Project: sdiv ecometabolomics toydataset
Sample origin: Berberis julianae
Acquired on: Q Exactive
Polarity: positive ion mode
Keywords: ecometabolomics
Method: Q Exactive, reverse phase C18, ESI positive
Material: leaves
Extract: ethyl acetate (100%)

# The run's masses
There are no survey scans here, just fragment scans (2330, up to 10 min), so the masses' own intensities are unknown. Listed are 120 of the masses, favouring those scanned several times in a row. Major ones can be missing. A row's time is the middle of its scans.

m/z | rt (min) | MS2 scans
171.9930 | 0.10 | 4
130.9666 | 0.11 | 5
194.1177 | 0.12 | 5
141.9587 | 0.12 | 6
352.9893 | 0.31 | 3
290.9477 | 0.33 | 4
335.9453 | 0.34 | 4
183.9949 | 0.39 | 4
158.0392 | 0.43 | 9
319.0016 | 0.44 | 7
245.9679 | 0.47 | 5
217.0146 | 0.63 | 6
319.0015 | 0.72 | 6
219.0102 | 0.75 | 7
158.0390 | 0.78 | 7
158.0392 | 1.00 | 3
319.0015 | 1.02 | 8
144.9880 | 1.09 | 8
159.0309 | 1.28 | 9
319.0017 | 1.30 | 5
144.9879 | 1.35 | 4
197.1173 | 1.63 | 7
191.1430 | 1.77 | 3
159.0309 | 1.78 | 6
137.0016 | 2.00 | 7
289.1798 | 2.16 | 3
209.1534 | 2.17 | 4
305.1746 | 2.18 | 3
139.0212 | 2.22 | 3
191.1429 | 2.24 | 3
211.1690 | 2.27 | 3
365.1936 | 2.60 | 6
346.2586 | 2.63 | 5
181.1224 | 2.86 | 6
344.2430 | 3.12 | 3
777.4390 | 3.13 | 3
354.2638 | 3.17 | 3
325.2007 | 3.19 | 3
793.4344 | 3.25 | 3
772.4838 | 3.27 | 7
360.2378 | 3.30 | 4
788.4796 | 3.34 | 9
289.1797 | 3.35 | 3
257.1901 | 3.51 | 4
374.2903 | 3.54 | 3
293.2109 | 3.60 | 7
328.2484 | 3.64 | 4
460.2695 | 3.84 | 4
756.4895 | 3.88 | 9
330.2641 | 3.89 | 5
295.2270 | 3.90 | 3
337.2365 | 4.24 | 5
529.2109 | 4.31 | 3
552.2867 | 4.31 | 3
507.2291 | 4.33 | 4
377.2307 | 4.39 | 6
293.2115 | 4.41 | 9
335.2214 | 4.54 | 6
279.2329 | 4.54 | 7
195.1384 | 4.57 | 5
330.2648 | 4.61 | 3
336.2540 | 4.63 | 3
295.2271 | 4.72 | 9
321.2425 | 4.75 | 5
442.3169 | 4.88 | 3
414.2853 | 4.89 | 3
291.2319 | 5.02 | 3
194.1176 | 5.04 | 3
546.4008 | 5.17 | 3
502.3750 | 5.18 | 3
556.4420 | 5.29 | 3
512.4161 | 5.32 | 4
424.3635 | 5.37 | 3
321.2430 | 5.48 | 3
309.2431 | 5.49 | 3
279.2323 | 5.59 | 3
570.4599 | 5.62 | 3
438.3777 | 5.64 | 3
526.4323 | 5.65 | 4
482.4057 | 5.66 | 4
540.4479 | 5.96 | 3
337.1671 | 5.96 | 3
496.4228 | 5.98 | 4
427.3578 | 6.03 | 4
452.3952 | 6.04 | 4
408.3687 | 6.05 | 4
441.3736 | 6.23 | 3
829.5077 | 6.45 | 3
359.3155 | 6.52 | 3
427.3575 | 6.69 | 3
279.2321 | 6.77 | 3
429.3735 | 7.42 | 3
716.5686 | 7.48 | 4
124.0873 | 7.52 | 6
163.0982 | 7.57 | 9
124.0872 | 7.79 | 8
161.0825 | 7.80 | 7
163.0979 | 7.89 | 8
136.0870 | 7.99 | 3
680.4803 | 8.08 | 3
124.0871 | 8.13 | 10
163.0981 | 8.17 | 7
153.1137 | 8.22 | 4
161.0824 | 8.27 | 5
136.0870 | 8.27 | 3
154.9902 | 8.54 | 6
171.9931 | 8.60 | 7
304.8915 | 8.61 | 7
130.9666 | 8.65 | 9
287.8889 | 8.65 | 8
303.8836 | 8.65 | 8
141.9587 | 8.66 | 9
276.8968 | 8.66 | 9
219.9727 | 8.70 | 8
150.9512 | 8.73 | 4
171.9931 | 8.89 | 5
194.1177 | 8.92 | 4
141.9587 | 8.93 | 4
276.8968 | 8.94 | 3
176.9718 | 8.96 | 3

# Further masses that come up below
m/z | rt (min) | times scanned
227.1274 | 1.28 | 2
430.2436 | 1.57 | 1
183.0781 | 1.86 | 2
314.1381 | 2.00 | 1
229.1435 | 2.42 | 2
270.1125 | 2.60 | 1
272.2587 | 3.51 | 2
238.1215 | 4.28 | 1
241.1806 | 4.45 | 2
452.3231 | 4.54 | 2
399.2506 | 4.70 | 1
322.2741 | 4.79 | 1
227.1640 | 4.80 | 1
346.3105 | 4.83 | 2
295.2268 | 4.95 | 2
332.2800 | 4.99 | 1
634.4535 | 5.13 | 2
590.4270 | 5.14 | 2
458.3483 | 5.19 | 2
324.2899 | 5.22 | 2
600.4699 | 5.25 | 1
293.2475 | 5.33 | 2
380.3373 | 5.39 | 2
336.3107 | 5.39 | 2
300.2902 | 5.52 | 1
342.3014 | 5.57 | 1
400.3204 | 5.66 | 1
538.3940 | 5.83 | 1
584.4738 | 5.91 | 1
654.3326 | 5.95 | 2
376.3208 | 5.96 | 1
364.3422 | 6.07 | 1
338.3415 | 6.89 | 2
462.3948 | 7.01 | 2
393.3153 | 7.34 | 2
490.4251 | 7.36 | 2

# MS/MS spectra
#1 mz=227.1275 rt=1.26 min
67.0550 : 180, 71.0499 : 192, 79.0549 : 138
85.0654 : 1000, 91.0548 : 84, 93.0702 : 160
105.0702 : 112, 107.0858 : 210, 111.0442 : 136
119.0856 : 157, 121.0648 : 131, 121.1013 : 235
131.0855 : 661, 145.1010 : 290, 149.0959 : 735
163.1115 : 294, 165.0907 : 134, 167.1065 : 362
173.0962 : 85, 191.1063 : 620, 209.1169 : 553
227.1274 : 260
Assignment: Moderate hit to 12-hydroxyjasmonic acid, O=C(O)CC1CCC(=O)C1CC=CCCO; C12H18O4 as [M+H]+. The formula is firmer than the structure.
Assigned peaks: 227.1274 precursor; 209.1169 C12H17O3+ (loss of H2O); 191.1063 C12H15O2+ (loss of 2 H2O); 173.0962 C12H13O+ (loss of 3 H2O); 167.1065 C10H15O2+ (loss of C2H4O2); 165.0907 C10H13O2+ (loss of C2H6O2); 163.1115 C11H15O+ (loss of CH2O2 + H2O); 149.0959 C10H13O+ (loss of C2H6O3); 145.1010 C11H13+; 131.0855 C10H11+; 119.0856 C9H11+; 111.0442 C6H7O2+; 105.0702 C8H9+; 93.0702 C7H9+; 85.0654 C5H9O+; 79.0549 C6H7+; 71.0499 C4H7O+; 67.0550 C5H7+

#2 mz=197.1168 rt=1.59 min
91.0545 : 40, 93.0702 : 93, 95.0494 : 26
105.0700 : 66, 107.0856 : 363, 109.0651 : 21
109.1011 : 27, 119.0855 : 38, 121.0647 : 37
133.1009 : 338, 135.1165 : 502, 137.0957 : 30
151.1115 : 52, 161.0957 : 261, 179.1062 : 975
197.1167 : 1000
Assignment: [M+H]+, C11H16O3, CC1(C)CC(O)CC2(C)OC(=O)C=C12, Loliolide [level 2].
Assigned peaks: 197.1167 precursor; 161.0957 C11H13O+ (loss of 2 H2O); 151.1115 C10H15O+ (loss of CH2O2); 137.0957 C9H13O+ (loss of C2H4O2); 135.1165 C10H15+ (loss of CH2O3); 133.1009 C10H13+ (loss of CH2O2 + H2O); 121.0647 C8H9O+ (loss of C3H8O2); 119.0855 C9H11+ (loss of C2H6O3); 109.1011 C8H13+ (loss of C3H4O3); 109.0651 C7H9O+ (loss of C4H8O2); 107.0856 C8H11+ (loss of C3H6O3); 105.0700 C8H9+ (loss of C3H8O3); 95.0494 C6H7O+; 93.0702 C7H9+; 91.0545 C7H7+

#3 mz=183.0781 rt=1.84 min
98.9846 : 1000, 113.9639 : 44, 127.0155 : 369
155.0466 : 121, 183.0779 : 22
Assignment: Best structure, with high confidence: Triethyl phosphate, CCOP(=O)(OCC)OCC (C6H15O4P, [M+H]+). Confidence 0.98. Likely class: Organic phosphoric acids and derivatives.
Chance of each structure for C6H15O4P [M+H]+: 98% Triethyl phosphate, CCOP(=O)(OCC)OCC; 2% other
Assigned peaks: 183.0779 precursor; 155.0466 C4H12O4P+ (loss of C2H4); 127.0155 C2H8O4P+ (loss of C4H8); 98.9846 H4O4P+ (loss of C6H12)

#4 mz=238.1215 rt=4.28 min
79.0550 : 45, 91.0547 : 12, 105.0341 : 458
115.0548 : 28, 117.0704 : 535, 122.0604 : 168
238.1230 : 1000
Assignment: [M+H]+ of C16H15NO; best candidate, uncertain: N-(2,3-dihydro-1H-inden-2-yl)benzamide, O=C(NC1Cc2ccccc2C1)c1ccccc1. Confidence 0.68.
Chance of each structure for C16H15NO [M+H]+: 68% N-(2,3-dihydro-1H-inden-2-yl)benzamide, O=C(NC1Cc2ccccc2C1)c1ccccc1; 32% other
Assigned peaks: 238.1230 precursor; 122.0604 C7H8NO+; 117.0704 C9H9+; 115.0548 C9H7+; 105.0341 C7H5O+; 79.0550 C6H7+

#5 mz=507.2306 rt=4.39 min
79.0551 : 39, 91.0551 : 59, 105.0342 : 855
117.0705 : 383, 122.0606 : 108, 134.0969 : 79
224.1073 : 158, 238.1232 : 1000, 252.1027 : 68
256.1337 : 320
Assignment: Neutral formula C32H30N2O4 ([M+H]+); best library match Asperphenamate, SMILES O=C(NC(COC(=O)C(Cc1ccccc1)NC(=O)c1ccccc1)Cc1ccccc1)c1ccccc1.
Assigned peaks: 256.1337 C16H18NO2+; 252.1027 C16H14NO2+; 238.1232 C16H16NO+ from *CC(Cc1ccccc1)NC(=O)c1ccccc1; 224.1073 C15H14NO+ from *C(Cc1ccccc1)NC(=O)c1ccccc1; 134.0969 C9H12N+; 122.0606 C7H8NO+ from *NC(=O)c1ccccc1; 117.0705 C9H9+; 105.0342 C7H5O+ benzoyl; 91.0551 C7H7+ benzyl/tropylium; 79.0551 C6H7+ from *c1ccccc1

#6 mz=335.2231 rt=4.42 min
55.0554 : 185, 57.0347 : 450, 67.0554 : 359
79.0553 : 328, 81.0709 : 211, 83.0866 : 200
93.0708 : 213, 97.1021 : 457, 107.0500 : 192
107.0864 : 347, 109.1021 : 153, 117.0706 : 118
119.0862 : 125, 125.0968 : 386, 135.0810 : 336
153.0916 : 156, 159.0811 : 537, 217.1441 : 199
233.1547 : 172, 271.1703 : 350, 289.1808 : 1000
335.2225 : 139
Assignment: A weak lead: FA 18:5;O2 ethyl ester, C20H30O4, [M+H]+. Confidence 0.74.
Assigned peaks: 335.2225 precursor; 289.1808 C18H25O3+ (loss of C2H6O); 271.1703 C18H23O2+; 233.1547 C15H21O2+; 217.1441 C11H21O4+; 159.0811 C11H11O+; 153.0916 C9H13O2+; 135.0810 C9H11O+; 125.0968 C8H13O+; 119.0862 C9H11+; 117.0706 C9H9+; 109.1021 C8H13+; 107.0864 C8H11+; 107.0500 C7H7O+; 97.1021 C7H13+; 93.0708 C7H9+; 83.0866 C6H11+; 81.0709 C6H9+; 79.0553 C6H7+; 67.0554 C5H7+; 57.0347 C3H5O+; 55.0554 C4H7+

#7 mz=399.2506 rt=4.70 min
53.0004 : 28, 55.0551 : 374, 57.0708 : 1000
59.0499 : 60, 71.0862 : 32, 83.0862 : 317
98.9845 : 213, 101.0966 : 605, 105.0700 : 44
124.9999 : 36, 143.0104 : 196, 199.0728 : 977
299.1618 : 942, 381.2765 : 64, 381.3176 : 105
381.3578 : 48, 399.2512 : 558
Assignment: Best structure, with high confidence: Tri(butoxyethyl)phosphate, CCCCOCCOP(=O)(OCCOCCCC)OCCOCCCC (C18H39O7P, [M+H]+). Confidence 0.97.
Chance of each structure for C18H39O7P [M+H]+: 97% Tri(butoxyethyl)phosphate, CCCCOCCOP(=O)(OCCOCCCC)OCCOCCCC; 3% other
Assigned peaks: 399.2512 precursor; 299.1618 C12H28O6P+ from *OP(=O)(OCCOCCCC)OCCOCCCC; 199.0728 C6H16O5P+; 143.0104 C2H8O5P+; 105.0700 C8H9+; 101.0966 C6H13O+ from *CCOCCCC; 98.9845 H4O4P+; 83.0862 C6H11+; 59.0499 C3H7O+; 57.0708 C4H9+ from *CCCC; 55.0551 C4H7+

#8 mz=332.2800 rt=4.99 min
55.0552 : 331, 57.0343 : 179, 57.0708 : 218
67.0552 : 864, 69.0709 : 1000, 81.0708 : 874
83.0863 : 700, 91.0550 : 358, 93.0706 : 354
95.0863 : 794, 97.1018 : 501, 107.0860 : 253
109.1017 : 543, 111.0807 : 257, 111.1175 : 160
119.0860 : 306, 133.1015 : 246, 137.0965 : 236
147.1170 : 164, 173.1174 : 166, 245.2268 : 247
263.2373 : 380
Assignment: A weak lead: FA 18:1;O2, C18H34O4, [M+NH4]+. Confidence 0.52.
Assigned peaks: 173.1174 C9H17O3+; 147.1170 C11H15+; 137.0965 C9H13O+; 133.1015 C10H13+; 119.0860 C9H11+; 111.1175 C8H15+; 111.0807 C7H11O+; 109.1017 C8H13+; 107.0860 C8H11+; 97.1018 C7H13+; 95.0863 C7H11+; 93.0706 C7H9+; 91.0550 C7H7+; 83.0863 C6H11+; 81.0708 C6H9+; 69.0709 C5H9+; 67.0552 C5H7+; 57.0708 C4H9+; 57.0343 C3H5O+; 55.0552 C4H7+

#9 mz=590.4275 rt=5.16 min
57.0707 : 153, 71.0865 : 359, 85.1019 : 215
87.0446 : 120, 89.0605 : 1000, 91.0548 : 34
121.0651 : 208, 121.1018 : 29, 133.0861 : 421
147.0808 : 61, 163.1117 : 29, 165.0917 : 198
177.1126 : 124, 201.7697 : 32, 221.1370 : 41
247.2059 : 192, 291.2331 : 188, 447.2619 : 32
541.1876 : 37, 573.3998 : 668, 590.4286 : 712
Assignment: Tentatively CCCCCCCCCc1ccc(OCCOCCOCCOCCOCCOCCOCCOCCO)cc1 or a related isomer (C31H56O9, [M+NH4]+). Confidence 0.53. Likely class: Phenol ethers.
Chance of each structure for C31H56O9 [M+NH4]+: 42% CCCCCCCCCc1ccc(OCCOCCOCCOCCOCCOCCOCCOCCO)cc1; 7% CCCCCCC(C)(C)c1ccc(OCCOCCOCCOCCOCCOCCOCCOCCO)cc1; 3% CCC(C)CCC(CC)c1ccc(OCCOCCOCCOCCOCCOCCOCCOCCO)cc1; 48% other
Assigned peaks: 590.4286 precursor; 573.3998 C31H57O9+ (loss of NH3); 291.2331 C19H31O2+; 247.2059 C17H27O+; 165.0917 C10H13O2+; 147.0808 C10H11O+; 121.0651 C8H9O+; 87.0446 C4H7O2+; 85.1019 C6H13+; 71.0865 C5H11+; 57.0707 C4H9+

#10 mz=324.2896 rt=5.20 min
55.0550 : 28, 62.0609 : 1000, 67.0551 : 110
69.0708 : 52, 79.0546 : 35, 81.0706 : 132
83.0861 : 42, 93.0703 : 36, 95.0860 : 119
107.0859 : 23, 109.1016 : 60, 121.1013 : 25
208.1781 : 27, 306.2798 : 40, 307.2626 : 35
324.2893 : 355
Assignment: [M+H]+ of NAE 18:2, C20H37NO2. Confidence 0.99.
Assigned peaks: 324.2893 precursor; 306.2798 C20H36NO+ (loss of H2O); 109.1016 C8H13+; 95.0860 C7H11+; 83.0861 C6H11+; 81.0706 C6H9+; 69.0708 C5H9+; 67.0551 C5H7+; 62.0609 C2H8NO+

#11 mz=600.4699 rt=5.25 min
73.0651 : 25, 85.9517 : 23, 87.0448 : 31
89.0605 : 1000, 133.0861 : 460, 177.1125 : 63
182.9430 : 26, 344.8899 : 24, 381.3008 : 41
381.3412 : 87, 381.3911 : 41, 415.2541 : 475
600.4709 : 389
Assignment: [M+NH4]+ of C30H62O10; probably Polidocanol, CCCCCCCCCCCCOCCOCCOCCOCCOCCOCCOCCOCCOCCO or a near isomer. Confidence 0.84.
Assigned peaks: 600.4709 precursor; 415.2541 C18H39O10+; 177.1125 C8H17O4+; 133.0861 C6H13O3+; 89.0605 C4H9O2+

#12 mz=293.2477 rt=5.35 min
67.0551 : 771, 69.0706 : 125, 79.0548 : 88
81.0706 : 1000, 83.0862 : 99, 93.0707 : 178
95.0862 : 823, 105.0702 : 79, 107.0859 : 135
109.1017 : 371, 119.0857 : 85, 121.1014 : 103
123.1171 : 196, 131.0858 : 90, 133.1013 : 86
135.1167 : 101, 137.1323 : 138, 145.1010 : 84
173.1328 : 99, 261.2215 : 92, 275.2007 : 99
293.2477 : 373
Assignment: A weak lead: FA 18:3 methyl ester, C19H32O2, [M+H]+. Confidence 0.59.
Assigned peaks: 293.2477 precursor; 261.2215 C18H29O+ (loss of CH4O); 145.1010 C11H13+; 137.1323 C10H17+; 135.1167 C10H15+; 133.1013 C10H13+; 131.0858 C10H11+; 123.1171 C9H15+; 121.1014 C9H13+; 119.0857 C9H11+; 109.1017 C8H13+; 107.0859 C8H11+; 105.0702 C8H9+; 95.0862 C7H11+; 93.0707 C7H9+; 83.0862 C6H11+; 81.0706 C6H9+; 79.0548 C6H7+; 69.0706 C5H9+; 67.0551 C5H7+

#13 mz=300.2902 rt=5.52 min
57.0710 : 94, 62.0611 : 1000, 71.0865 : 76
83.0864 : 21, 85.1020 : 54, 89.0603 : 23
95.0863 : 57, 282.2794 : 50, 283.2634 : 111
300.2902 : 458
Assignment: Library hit: Palmitoylethanolamide; C18H37NO2; [M+H]+; C(CCCC)CCCCCCCCCCC(=O)NCCO. Chain isomers are possible.
Assigned peaks: 300.2902 precursor; 283.2634 C18H35O2+ (loss of NH3); 282.2794 C18H36NO+ (loss of H2O); 95.0863 C7H11+; 85.1020 C6H13+; 83.0864 C6H11+; 71.0865 C5H11+; 62.0611 C2H8NO+; 57.0710 C4H9+

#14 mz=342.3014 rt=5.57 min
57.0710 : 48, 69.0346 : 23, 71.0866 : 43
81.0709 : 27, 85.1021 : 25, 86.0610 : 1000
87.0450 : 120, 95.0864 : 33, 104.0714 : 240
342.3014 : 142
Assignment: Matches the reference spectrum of GABA-C16:0. Formula C20H39NO3, ion [M+H]+, structure CCCCCCCCCCCCCCCC(=O)NCCCC(=O)O. The spectrum does not separate it from N-Stearoylglycine.
Assigned peaks: 342.3014 precursor; 104.0714 C4H10NO2+; 95.0864 C7H11+; 87.0450 C4H7O2+; 86.0610 C4H8NO+; 85.1021 C6H13+; 81.0709 C6H9+; 71.0866 C5H11+; 69.0346 C4H5O+; 57.0710 C4H9+

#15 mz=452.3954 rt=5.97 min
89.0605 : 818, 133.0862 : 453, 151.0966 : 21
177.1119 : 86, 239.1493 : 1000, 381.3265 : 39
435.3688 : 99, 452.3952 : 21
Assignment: [M+NH4]+ of C24H50O6; probably CCCCCCCCCCCCCCOCCOCCOCCOCCOCCO or a near isomer. Confidence 0.75.
Assigned peaks: 452.3952 precursor; 435.3688 C24H51O6+ (loss of NH3); 239.1493 C10H23O6+

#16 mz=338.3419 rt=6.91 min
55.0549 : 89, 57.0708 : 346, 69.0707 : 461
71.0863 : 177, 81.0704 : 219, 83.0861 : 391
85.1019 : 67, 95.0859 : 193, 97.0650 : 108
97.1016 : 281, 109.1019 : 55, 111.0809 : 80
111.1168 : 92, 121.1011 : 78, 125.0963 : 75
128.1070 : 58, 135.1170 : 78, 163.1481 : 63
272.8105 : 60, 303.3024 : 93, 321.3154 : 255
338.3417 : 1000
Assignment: Level 3: C22H43NO | [M+H]+ | FA 22:1 amide or isomer.
Assigned peaks: 338.3417 precursor; 321.3154 C22H41O+ (loss of NH3); 163.1481 C12H19+; 135.1170 C10H15+; 125.0963 C8H13O+; 121.1011 C9H13+; 111.1168 C8H15+; 111.0809 C7H11O+; 109.1019 C8H13+; 97.1016 C7H13+; 95.0859 C7H11+; 83.0861 C6H11+; 81.0704 C6H9+; 71.0863 C5H11+; 69.0707 C5H9+; 57.0708 C4H9+; 55.0549 C4H7+

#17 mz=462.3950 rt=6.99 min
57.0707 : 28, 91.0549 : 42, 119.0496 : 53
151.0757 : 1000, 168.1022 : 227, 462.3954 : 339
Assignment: Level 2: C29H51NO3 | [M+H]+ | CCCCCCCCCCCCCCCCCCCC(=O)NCCc1ccc(O)c(OC)c1 Chain isomers are possible.
Assigned peaks: 462.3954 precursor; 168.1022 C9H14NO2+; 151.0757 C9H11O2+; 119.0496 C8H7O+; 91.0549 C7H7+; 57.0707 C4H9+

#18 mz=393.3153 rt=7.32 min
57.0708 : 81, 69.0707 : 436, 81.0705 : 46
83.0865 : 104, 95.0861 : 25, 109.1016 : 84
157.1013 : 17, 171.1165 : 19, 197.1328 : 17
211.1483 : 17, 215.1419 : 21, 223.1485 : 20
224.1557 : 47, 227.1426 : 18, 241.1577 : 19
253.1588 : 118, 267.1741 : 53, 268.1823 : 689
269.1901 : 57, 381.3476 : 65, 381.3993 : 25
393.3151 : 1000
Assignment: [M+H]+ of C28H40O; best candidate, uncertain: Ergosta-4,6,8(14),22-tetraen-3-one, CC(C)C(C)C=CC(C)C1CCC2=C3C=CC4=CC(=O)CCC4(C)C3CCC21C. Confidence 0.67.
Chance of each structure for C28H40O [M+H]+: 67% Ergosta-4,6,8(14),22-tetraen-3-one, CC(C)C(C)C=CC(C)C1CCC2=C3C=CC4=CC(=O)CCC4(C)C3CCC21C; 33% other
Assigned peaks: 393.3151 precursor; 269.1901 C19H25O+; 268.1823 C19H24O+•; 267.1741 C19H23O+; 253.1588 C18H21O+; 109.1016 C8H13+; 83.0865 C6H11+; 81.0705 C6H9+; 69.0707 C5H9+; 57.0708 C4H9+

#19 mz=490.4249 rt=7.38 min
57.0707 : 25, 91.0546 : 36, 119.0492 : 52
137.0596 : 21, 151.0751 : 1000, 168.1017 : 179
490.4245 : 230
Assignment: C31H55NO3, [M+H]+, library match (level 2). SMILES CCCCCCCCCCCCCCCCCCCCCC(=O)NCCc1ccc(O)c(OC)c1 The spectrum does not place double bonds or branches.
Assigned peaks: 490.4245 precursor; 168.1017 C9H14NO2+; 151.0751 C9H11O2+; 137.0596 C8H9O2+; 119.0492 C8H7O+; 91.0546 C7H7+; 57.0707 C4H9+

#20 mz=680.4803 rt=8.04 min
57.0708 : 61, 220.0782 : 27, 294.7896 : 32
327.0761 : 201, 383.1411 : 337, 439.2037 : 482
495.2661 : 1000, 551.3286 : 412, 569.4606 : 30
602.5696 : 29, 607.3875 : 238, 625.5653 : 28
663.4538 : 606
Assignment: Likely Tris(2,4-di-tert-butylphenyl)phosphate, CC(C)(C)c1ccc(OP(=O)(Oc2ccc(C(C)(C)C)cc2C(C)(C)C)Oc2ccc(C(C)(C)C)cc2C(C)(C)C)c(C(C)(C)C)c1 (C42H63O4P, [M+NH4]+). Confidence 0.84. Likely class: Organic phosphoric acids and derivatives.
Chance of each structure for C42H63O4P [M+NH4]+: 84% Tris(2,4-di-tert-butylphenyl)phosphate, CC(C)(C)c1ccc(OP(=O)(Oc2ccc(C(C)(C)C)cc2C(C)(C)C)Oc2ccc(C(C)(C)C)cc2C(C)(C)C)c(C(C)(C)C)c1; 16% other
Assigned peaks: 663.4538 C42H64O4P+ (loss of NH3); 551.3286 C34H48O4P+; 495.2661 C30H40O4P+; 439.2037 C26H32O4P+; 383.1411 C22H24O4P+; 57.0708 C4H9+ from *C(C)(C)C

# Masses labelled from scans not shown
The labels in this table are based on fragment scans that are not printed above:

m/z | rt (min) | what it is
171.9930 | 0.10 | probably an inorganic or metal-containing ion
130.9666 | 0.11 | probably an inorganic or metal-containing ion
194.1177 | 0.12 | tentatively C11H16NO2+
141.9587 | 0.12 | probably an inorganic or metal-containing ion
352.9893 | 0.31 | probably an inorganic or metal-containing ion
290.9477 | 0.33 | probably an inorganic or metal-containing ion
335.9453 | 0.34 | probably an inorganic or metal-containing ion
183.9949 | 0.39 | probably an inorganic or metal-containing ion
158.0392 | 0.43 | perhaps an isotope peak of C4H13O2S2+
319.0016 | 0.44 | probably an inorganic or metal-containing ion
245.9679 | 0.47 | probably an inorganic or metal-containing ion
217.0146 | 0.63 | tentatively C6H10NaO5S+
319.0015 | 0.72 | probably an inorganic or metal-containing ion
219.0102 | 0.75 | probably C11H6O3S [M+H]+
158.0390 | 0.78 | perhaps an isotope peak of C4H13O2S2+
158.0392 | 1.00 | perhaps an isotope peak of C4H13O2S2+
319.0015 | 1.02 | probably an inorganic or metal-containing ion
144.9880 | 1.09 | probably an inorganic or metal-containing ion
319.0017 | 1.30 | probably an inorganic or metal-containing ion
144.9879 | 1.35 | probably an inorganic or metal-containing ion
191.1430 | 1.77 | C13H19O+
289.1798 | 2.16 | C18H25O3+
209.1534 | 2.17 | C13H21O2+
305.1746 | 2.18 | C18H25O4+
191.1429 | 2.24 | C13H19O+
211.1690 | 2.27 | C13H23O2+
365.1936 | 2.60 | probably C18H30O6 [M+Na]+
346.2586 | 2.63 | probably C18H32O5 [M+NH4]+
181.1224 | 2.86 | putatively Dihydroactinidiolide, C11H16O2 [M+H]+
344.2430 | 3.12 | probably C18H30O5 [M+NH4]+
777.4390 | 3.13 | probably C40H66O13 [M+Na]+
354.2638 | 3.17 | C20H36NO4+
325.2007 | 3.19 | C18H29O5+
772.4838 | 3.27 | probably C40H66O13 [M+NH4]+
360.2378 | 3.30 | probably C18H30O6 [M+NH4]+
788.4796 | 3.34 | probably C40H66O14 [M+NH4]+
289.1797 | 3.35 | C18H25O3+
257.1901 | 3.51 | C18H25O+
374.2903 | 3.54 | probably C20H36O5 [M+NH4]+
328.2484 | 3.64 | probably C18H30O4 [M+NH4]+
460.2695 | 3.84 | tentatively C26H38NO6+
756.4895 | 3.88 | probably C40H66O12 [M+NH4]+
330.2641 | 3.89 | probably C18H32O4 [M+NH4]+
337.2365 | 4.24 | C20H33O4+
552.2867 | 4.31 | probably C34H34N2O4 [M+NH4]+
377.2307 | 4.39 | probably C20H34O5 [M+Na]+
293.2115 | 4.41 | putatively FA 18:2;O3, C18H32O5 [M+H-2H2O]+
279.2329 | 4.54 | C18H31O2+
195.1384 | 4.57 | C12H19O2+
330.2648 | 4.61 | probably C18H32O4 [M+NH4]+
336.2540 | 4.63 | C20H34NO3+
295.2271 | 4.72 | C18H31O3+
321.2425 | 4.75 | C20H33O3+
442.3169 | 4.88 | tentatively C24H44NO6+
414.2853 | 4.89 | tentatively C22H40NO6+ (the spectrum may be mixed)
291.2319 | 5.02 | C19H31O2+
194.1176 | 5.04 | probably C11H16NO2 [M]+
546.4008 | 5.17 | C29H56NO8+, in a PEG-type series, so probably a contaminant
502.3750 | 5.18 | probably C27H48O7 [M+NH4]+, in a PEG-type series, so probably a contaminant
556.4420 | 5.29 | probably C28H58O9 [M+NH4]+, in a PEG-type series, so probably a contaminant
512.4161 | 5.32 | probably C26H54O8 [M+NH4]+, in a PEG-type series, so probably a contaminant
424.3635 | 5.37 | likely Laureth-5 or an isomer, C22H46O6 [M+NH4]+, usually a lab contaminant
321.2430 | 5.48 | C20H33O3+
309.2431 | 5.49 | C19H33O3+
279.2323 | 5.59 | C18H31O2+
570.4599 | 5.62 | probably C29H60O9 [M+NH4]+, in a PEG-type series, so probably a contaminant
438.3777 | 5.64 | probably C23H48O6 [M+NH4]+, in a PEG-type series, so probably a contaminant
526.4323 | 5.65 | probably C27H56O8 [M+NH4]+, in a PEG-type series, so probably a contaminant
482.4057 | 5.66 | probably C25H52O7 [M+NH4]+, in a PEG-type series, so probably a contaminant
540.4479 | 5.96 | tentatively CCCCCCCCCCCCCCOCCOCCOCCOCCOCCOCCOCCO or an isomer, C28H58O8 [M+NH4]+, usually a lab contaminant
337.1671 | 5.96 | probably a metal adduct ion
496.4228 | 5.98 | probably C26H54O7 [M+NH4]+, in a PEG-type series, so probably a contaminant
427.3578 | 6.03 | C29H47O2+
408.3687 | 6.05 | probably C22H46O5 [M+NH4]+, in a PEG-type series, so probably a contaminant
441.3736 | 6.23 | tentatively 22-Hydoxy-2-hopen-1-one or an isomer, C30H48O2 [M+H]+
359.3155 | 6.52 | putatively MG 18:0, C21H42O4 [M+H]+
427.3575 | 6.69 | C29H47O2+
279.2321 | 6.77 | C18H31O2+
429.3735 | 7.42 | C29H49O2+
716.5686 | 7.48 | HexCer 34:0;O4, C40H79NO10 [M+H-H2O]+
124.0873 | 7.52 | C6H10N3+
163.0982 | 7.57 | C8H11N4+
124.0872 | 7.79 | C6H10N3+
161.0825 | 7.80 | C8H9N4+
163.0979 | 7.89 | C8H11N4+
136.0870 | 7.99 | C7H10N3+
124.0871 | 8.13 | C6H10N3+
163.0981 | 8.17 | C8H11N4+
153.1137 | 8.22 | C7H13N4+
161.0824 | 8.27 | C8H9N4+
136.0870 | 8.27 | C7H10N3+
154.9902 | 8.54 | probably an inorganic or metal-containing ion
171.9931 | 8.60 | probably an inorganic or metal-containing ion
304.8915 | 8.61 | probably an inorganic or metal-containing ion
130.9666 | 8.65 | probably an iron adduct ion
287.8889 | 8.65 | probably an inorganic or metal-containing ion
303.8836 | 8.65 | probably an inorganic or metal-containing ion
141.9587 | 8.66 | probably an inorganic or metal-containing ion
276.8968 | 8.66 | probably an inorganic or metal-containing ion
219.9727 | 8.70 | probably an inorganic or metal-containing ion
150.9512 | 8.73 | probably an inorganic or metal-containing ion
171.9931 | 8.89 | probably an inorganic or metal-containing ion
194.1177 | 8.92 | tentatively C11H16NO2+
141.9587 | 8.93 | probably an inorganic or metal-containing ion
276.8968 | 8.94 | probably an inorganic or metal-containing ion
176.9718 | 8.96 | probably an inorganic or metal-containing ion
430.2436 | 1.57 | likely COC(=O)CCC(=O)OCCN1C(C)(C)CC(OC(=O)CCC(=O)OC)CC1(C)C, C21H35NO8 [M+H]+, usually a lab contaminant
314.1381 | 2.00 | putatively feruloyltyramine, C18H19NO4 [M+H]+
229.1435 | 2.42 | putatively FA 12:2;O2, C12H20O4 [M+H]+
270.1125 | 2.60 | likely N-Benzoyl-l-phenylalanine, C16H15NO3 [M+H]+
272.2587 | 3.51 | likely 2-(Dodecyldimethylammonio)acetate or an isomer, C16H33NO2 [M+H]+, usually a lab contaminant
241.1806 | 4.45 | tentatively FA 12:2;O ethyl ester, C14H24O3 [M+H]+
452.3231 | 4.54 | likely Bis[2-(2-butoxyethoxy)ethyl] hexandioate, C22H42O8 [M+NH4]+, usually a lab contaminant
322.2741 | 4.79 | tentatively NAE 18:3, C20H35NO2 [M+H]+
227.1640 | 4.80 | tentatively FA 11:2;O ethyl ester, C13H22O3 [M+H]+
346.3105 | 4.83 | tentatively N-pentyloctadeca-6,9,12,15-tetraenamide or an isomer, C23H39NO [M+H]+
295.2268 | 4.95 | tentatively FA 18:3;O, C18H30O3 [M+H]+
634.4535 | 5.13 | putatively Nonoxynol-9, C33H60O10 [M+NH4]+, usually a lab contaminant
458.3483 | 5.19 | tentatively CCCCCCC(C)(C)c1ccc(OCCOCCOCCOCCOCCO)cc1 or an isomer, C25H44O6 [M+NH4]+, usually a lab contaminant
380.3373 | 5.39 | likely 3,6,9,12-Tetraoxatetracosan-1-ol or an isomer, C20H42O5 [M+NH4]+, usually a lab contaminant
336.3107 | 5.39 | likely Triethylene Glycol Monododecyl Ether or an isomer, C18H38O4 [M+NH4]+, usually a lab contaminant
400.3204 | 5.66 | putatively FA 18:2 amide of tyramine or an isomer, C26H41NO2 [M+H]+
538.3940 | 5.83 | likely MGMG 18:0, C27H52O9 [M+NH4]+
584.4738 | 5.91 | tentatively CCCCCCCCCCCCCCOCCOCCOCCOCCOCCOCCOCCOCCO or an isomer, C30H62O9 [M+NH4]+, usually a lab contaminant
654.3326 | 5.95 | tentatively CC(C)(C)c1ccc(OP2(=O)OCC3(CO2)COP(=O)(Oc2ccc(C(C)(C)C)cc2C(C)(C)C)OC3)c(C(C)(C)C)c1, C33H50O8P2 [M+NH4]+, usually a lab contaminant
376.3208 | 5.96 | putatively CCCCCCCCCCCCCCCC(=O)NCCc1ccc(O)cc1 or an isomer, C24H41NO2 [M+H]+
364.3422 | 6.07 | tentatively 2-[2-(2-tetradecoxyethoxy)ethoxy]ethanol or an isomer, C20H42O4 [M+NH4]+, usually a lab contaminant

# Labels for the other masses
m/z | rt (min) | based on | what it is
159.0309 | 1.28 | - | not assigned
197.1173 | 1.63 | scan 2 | putatively Loliolide, C11H16O3 [M+H]+
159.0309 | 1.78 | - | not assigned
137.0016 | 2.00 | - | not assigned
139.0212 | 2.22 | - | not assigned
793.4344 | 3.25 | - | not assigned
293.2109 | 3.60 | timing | probably [M+H-H2O]+ of the molecule that gives 328.2484 (C18H30O4)
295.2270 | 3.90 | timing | probably [M+H-H2O]+ of the molecule that gives 330.2641 (C18H32O4)
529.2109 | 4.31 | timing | probably [M+Na]+ of the molecule that gives 507.2291 (putatively Asperphenamate)
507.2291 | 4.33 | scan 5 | putatively Asperphenamate, C32H30N2O4 [M+H]+
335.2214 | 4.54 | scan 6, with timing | tentatively FA 18:5;O2 ethyl ester, C20H30O4 [M+H]+, though it may just be [M+Na]+ of the molecule that gives 330.2648 (C18H32O4)
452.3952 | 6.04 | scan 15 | likely CCCCCCCCCCCCCCOCCOCCOCCOCCOCCO or an isomer, C24H50O6 [M+NH4]+, usually a lab contaminant
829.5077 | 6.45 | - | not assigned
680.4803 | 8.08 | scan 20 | likely Tris(2,4-di-tert-butylphenyl)phosphate, C42H63O4P [M+NH4]+, usually a lab contaminant
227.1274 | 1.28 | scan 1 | tentatively 12-hydroxyjasmonic acid or an isomer, C12H18O4 [M+H]+
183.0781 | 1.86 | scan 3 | Triethyl phosphate, C6H15O4P [M+H]+, usually a lab contaminant
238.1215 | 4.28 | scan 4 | tentatively N-(2,3-dihydro-1H-inden-2-yl)benzamide, C16H15NO [M+H]+
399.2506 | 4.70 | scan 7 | Tri(butoxyethyl)phosphate, C18H39O7P [M+H]+, usually a lab contaminant
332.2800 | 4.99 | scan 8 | tentatively FA 18:1;O2, C18H34O4 [M+NH4]+
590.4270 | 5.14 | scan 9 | tentatively CCCCCCCCCc1ccc(OCCOCCOCCOCCOCCOCCOCCOCCO)cc1 or an isomer, C31H56O9 [M+NH4]+, usually a lab contaminant
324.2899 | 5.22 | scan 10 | NAE 18:2, C20H37NO2 [M+H]+
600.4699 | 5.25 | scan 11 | likely Polidocanol or an isomer, C30H62O10 [M+NH4]+, usually a lab contaminant
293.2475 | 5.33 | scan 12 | tentatively FA 18:3 methyl ester, C19H32O2 [M+H]+
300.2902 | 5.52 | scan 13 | putatively Palmitoylethanolamide or an isomer, C18H37NO2 [M+H]+
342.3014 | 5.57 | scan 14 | putatively GABA-C16:0 or an isomer, C20H39NO3 [M+H]+
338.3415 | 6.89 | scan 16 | tentatively FA 22:1 amide or an isomer, C22H43NO [M+H]+, usually a lab contaminant
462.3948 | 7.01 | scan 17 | putatively CCCCCCCCCCCCCCCCCCCC(=O)NCCc1ccc(O)c(OC)c1 or an isomer, C29H51NO3 [M+H]+
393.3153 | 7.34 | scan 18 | tentatively Ergosta-4,6,8(14),22-tetraen-3-one, C28H40O [M+H]+
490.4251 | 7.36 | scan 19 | putatively CCCCCCCCCCCCCCCCCCCCCC(=O)NCCc1ccc(O)c(OC)c1 or an isomer, C31H55NO3 [M+H]+

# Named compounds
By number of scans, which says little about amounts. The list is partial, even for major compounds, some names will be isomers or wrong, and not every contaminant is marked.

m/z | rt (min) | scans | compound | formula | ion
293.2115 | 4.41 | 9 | putatively FA 18:2;O3 | C18H32O5 | [M+H-2H2O]+
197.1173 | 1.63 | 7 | putatively Loliolide | C11H16O3 | [M+H]+
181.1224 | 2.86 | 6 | putatively Dihydroactinidiolide | C11H16O2 | [M+H]+
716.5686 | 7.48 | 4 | HexCer 34:0;O4 | C40H79NO10 | [M+H-H2O]+
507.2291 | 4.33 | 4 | putatively Asperphenamate | C32H30N2O4 | [M+H]+
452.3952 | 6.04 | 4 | likely CCCCCCCCCCCCCCOCCOCCOCCOCCOCCO or an isomer, usually a lab contaminant | C24H50O6 | [M+NH4]+
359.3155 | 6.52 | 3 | putatively MG 18:0 | C21H42O4 | [M+H]+
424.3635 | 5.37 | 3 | likely Laureth-5 or an isomer, usually a lab contaminant | C22H46O6 | [M+NH4]+
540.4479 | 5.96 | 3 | tentatively CCCCCCCCCCCCCCOCCOCCOCCOCCOCCOCCOCCO or an isomer, usually a lab contaminant | C28H58O8 | [M+NH4]+
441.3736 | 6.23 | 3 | tentatively 22-Hydoxy-2-hopen-1-one or an isomer | C30H48O2 | [M+H]+
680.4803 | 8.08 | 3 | likely Tris(2,4-di-tert-butylphenyl)phosphate, usually a lab contaminant | C42H63O4P | [M+NH4]+
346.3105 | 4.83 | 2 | tentatively N-pentyloctadeca-6,9,12,15-tetraenamide or an isomer | C23H39NO | [M+H]+
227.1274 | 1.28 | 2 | tentatively 12-hydroxyjasmonic acid or an isomer | C12H18O4 | [M+H]+
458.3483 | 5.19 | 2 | tentatively CCCCCCC(C)(C)c1ccc(OCCOCCOCCOCCOCCO)cc1 or an isomer, usually a lab contaminant | C25H44O6 | [M+NH4]+
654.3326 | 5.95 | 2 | tentatively CC(C)(C)c1ccc(OP2(=O)OCC3(CO2)COP(=O)(Oc2ccc(C(C)(C)C)cc2C(C)(C)C)OC3)c(C(C)(C)C)c1, usually a lab contaminant | C33H50O8P2 | [M+NH4]+
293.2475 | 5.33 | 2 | tentatively FA 18:3 methyl ester | C19H32O2 | [M+H]+
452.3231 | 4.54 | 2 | likely Bis[2-(2-butoxyethoxy)ethyl] hexandioate, usually a lab contaminant | C22H42O8 | [M+NH4]+
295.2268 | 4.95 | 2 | tentatively FA 18:3;O | C18H30O3 | [M+H]+
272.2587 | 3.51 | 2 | likely 2-(Dodecyldimethylammonio)acetate or an isomer, usually a lab contaminant | C16H33NO2 | [M+H]+
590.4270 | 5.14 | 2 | tentatively CCCCCCCCCc1ccc(OCCOCCOCCOCCOCCOCCOCCOCCO)cc1 or an isomer, usually a lab contaminant | C31H56O9 | [M+NH4]+
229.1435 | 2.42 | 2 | putatively FA 12:2;O2 | C12H20O4 | [M+H]+
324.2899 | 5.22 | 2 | NAE 18:2 | C20H37NO2 | [M+H]+
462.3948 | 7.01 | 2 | putatively CCCCCCCCCCCCCCCCCCCC(=O)NCCc1ccc(O)c(OC)c1 or an isomer | C29H51NO3 | [M+H]+
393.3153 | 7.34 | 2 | tentatively Ergosta-4,6,8(14),22-tetraen-3-one | C28H40O | [M+H]+
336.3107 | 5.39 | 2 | likely Triethylene Glycol Monododecyl Ether or an isomer, usually a lab contaminant | C18H38O4 | [M+NH4]+
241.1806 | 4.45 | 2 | tentatively FA 12:2;O ethyl ester | C14H24O3 | [M+H]+
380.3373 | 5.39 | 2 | likely 3,6,9,12-Tetraoxatetracosan-1-ol or an isomer, usually a lab contaminant | C20H42O5 | [M+NH4]+
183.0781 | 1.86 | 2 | Triethyl phosphate, usually a lab contaminant | C6H15O4P | [M+H]+
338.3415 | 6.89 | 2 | tentatively FA 22:1 amide or an isomer, usually a lab contaminant | C22H43NO | [M+H]+
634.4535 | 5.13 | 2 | putatively Nonoxynol-9, usually a lab contaminant | C33H60O10 | [M+NH4]+
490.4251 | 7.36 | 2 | putatively CCCCCCCCCCCCCCCCCCCCCC(=O)NCCc1ccc(O)c(OC)c1 or an isomer | C31H55NO3 | [M+H]+
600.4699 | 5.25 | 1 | likely Polidocanol or an isomer, usually a lab contaminant | C30H62O10 | [M+NH4]+
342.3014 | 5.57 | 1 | putatively GABA-C16:0 or an isomer | C20H39NO3 | [M+H]+
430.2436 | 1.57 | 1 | likely COC(=O)CCC(=O)OCCN1C(C)(C)CC(OC(=O)CCC(=O)OC)CC1(C)C, usually a lab contaminant | C21H35NO8 | [M+H]+
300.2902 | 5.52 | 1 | putatively Palmitoylethanolamide or an isomer | C18H37NO2 | [M+H]+
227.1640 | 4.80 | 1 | tentatively FA 11:2;O ethyl ester | C13H22O3 | [M+H]+
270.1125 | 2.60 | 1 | likely N-Benzoyl-l-phenylalanine | C16H15NO3 | [M+H]+
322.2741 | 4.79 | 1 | tentatively NAE 18:3 | C20H35NO2 | [M+H]+
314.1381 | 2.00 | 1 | putatively feruloyltyramine | C18H19NO4 | [M+H]+
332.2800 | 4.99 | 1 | tentatively FA 18:1;O2 | C18H34O4 | [M+NH4]+
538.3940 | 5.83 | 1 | likely MGMG 18:0 | C27H52O9 | [M+NH4]+
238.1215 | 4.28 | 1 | tentatively N-(2,3-dihydro-1H-inden-2-yl)benzamide | C16H15NO | [M+H]+
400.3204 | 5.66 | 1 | putatively FA 18:2 amide of tyramine or an isomer | C26H41NO2 | [M+H]+
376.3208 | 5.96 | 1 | putatively CCCCCCCCCCCCCCCC(=O)NCCc1ccc(O)cc1 or an isomer | C24H41NO2 | [M+H]+
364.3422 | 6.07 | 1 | tentatively 2-[2-(2-tetradecoxyethoxy)ethoxy]ethanol or an isomer, usually a lab contaminant | C20H42O4 | [M+NH4]+
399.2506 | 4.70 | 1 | Tri(butoxyethyl)phosphate, usually a lab contaminant | C18H39O7P | [M+H]+
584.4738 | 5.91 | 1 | tentatively CCCCCCCCCCCCCCOCCOCCOCCOCCOCCOCCOCCOCCO or an isomer, usually a lab contaminant | C30H62O9 | [M+NH4]+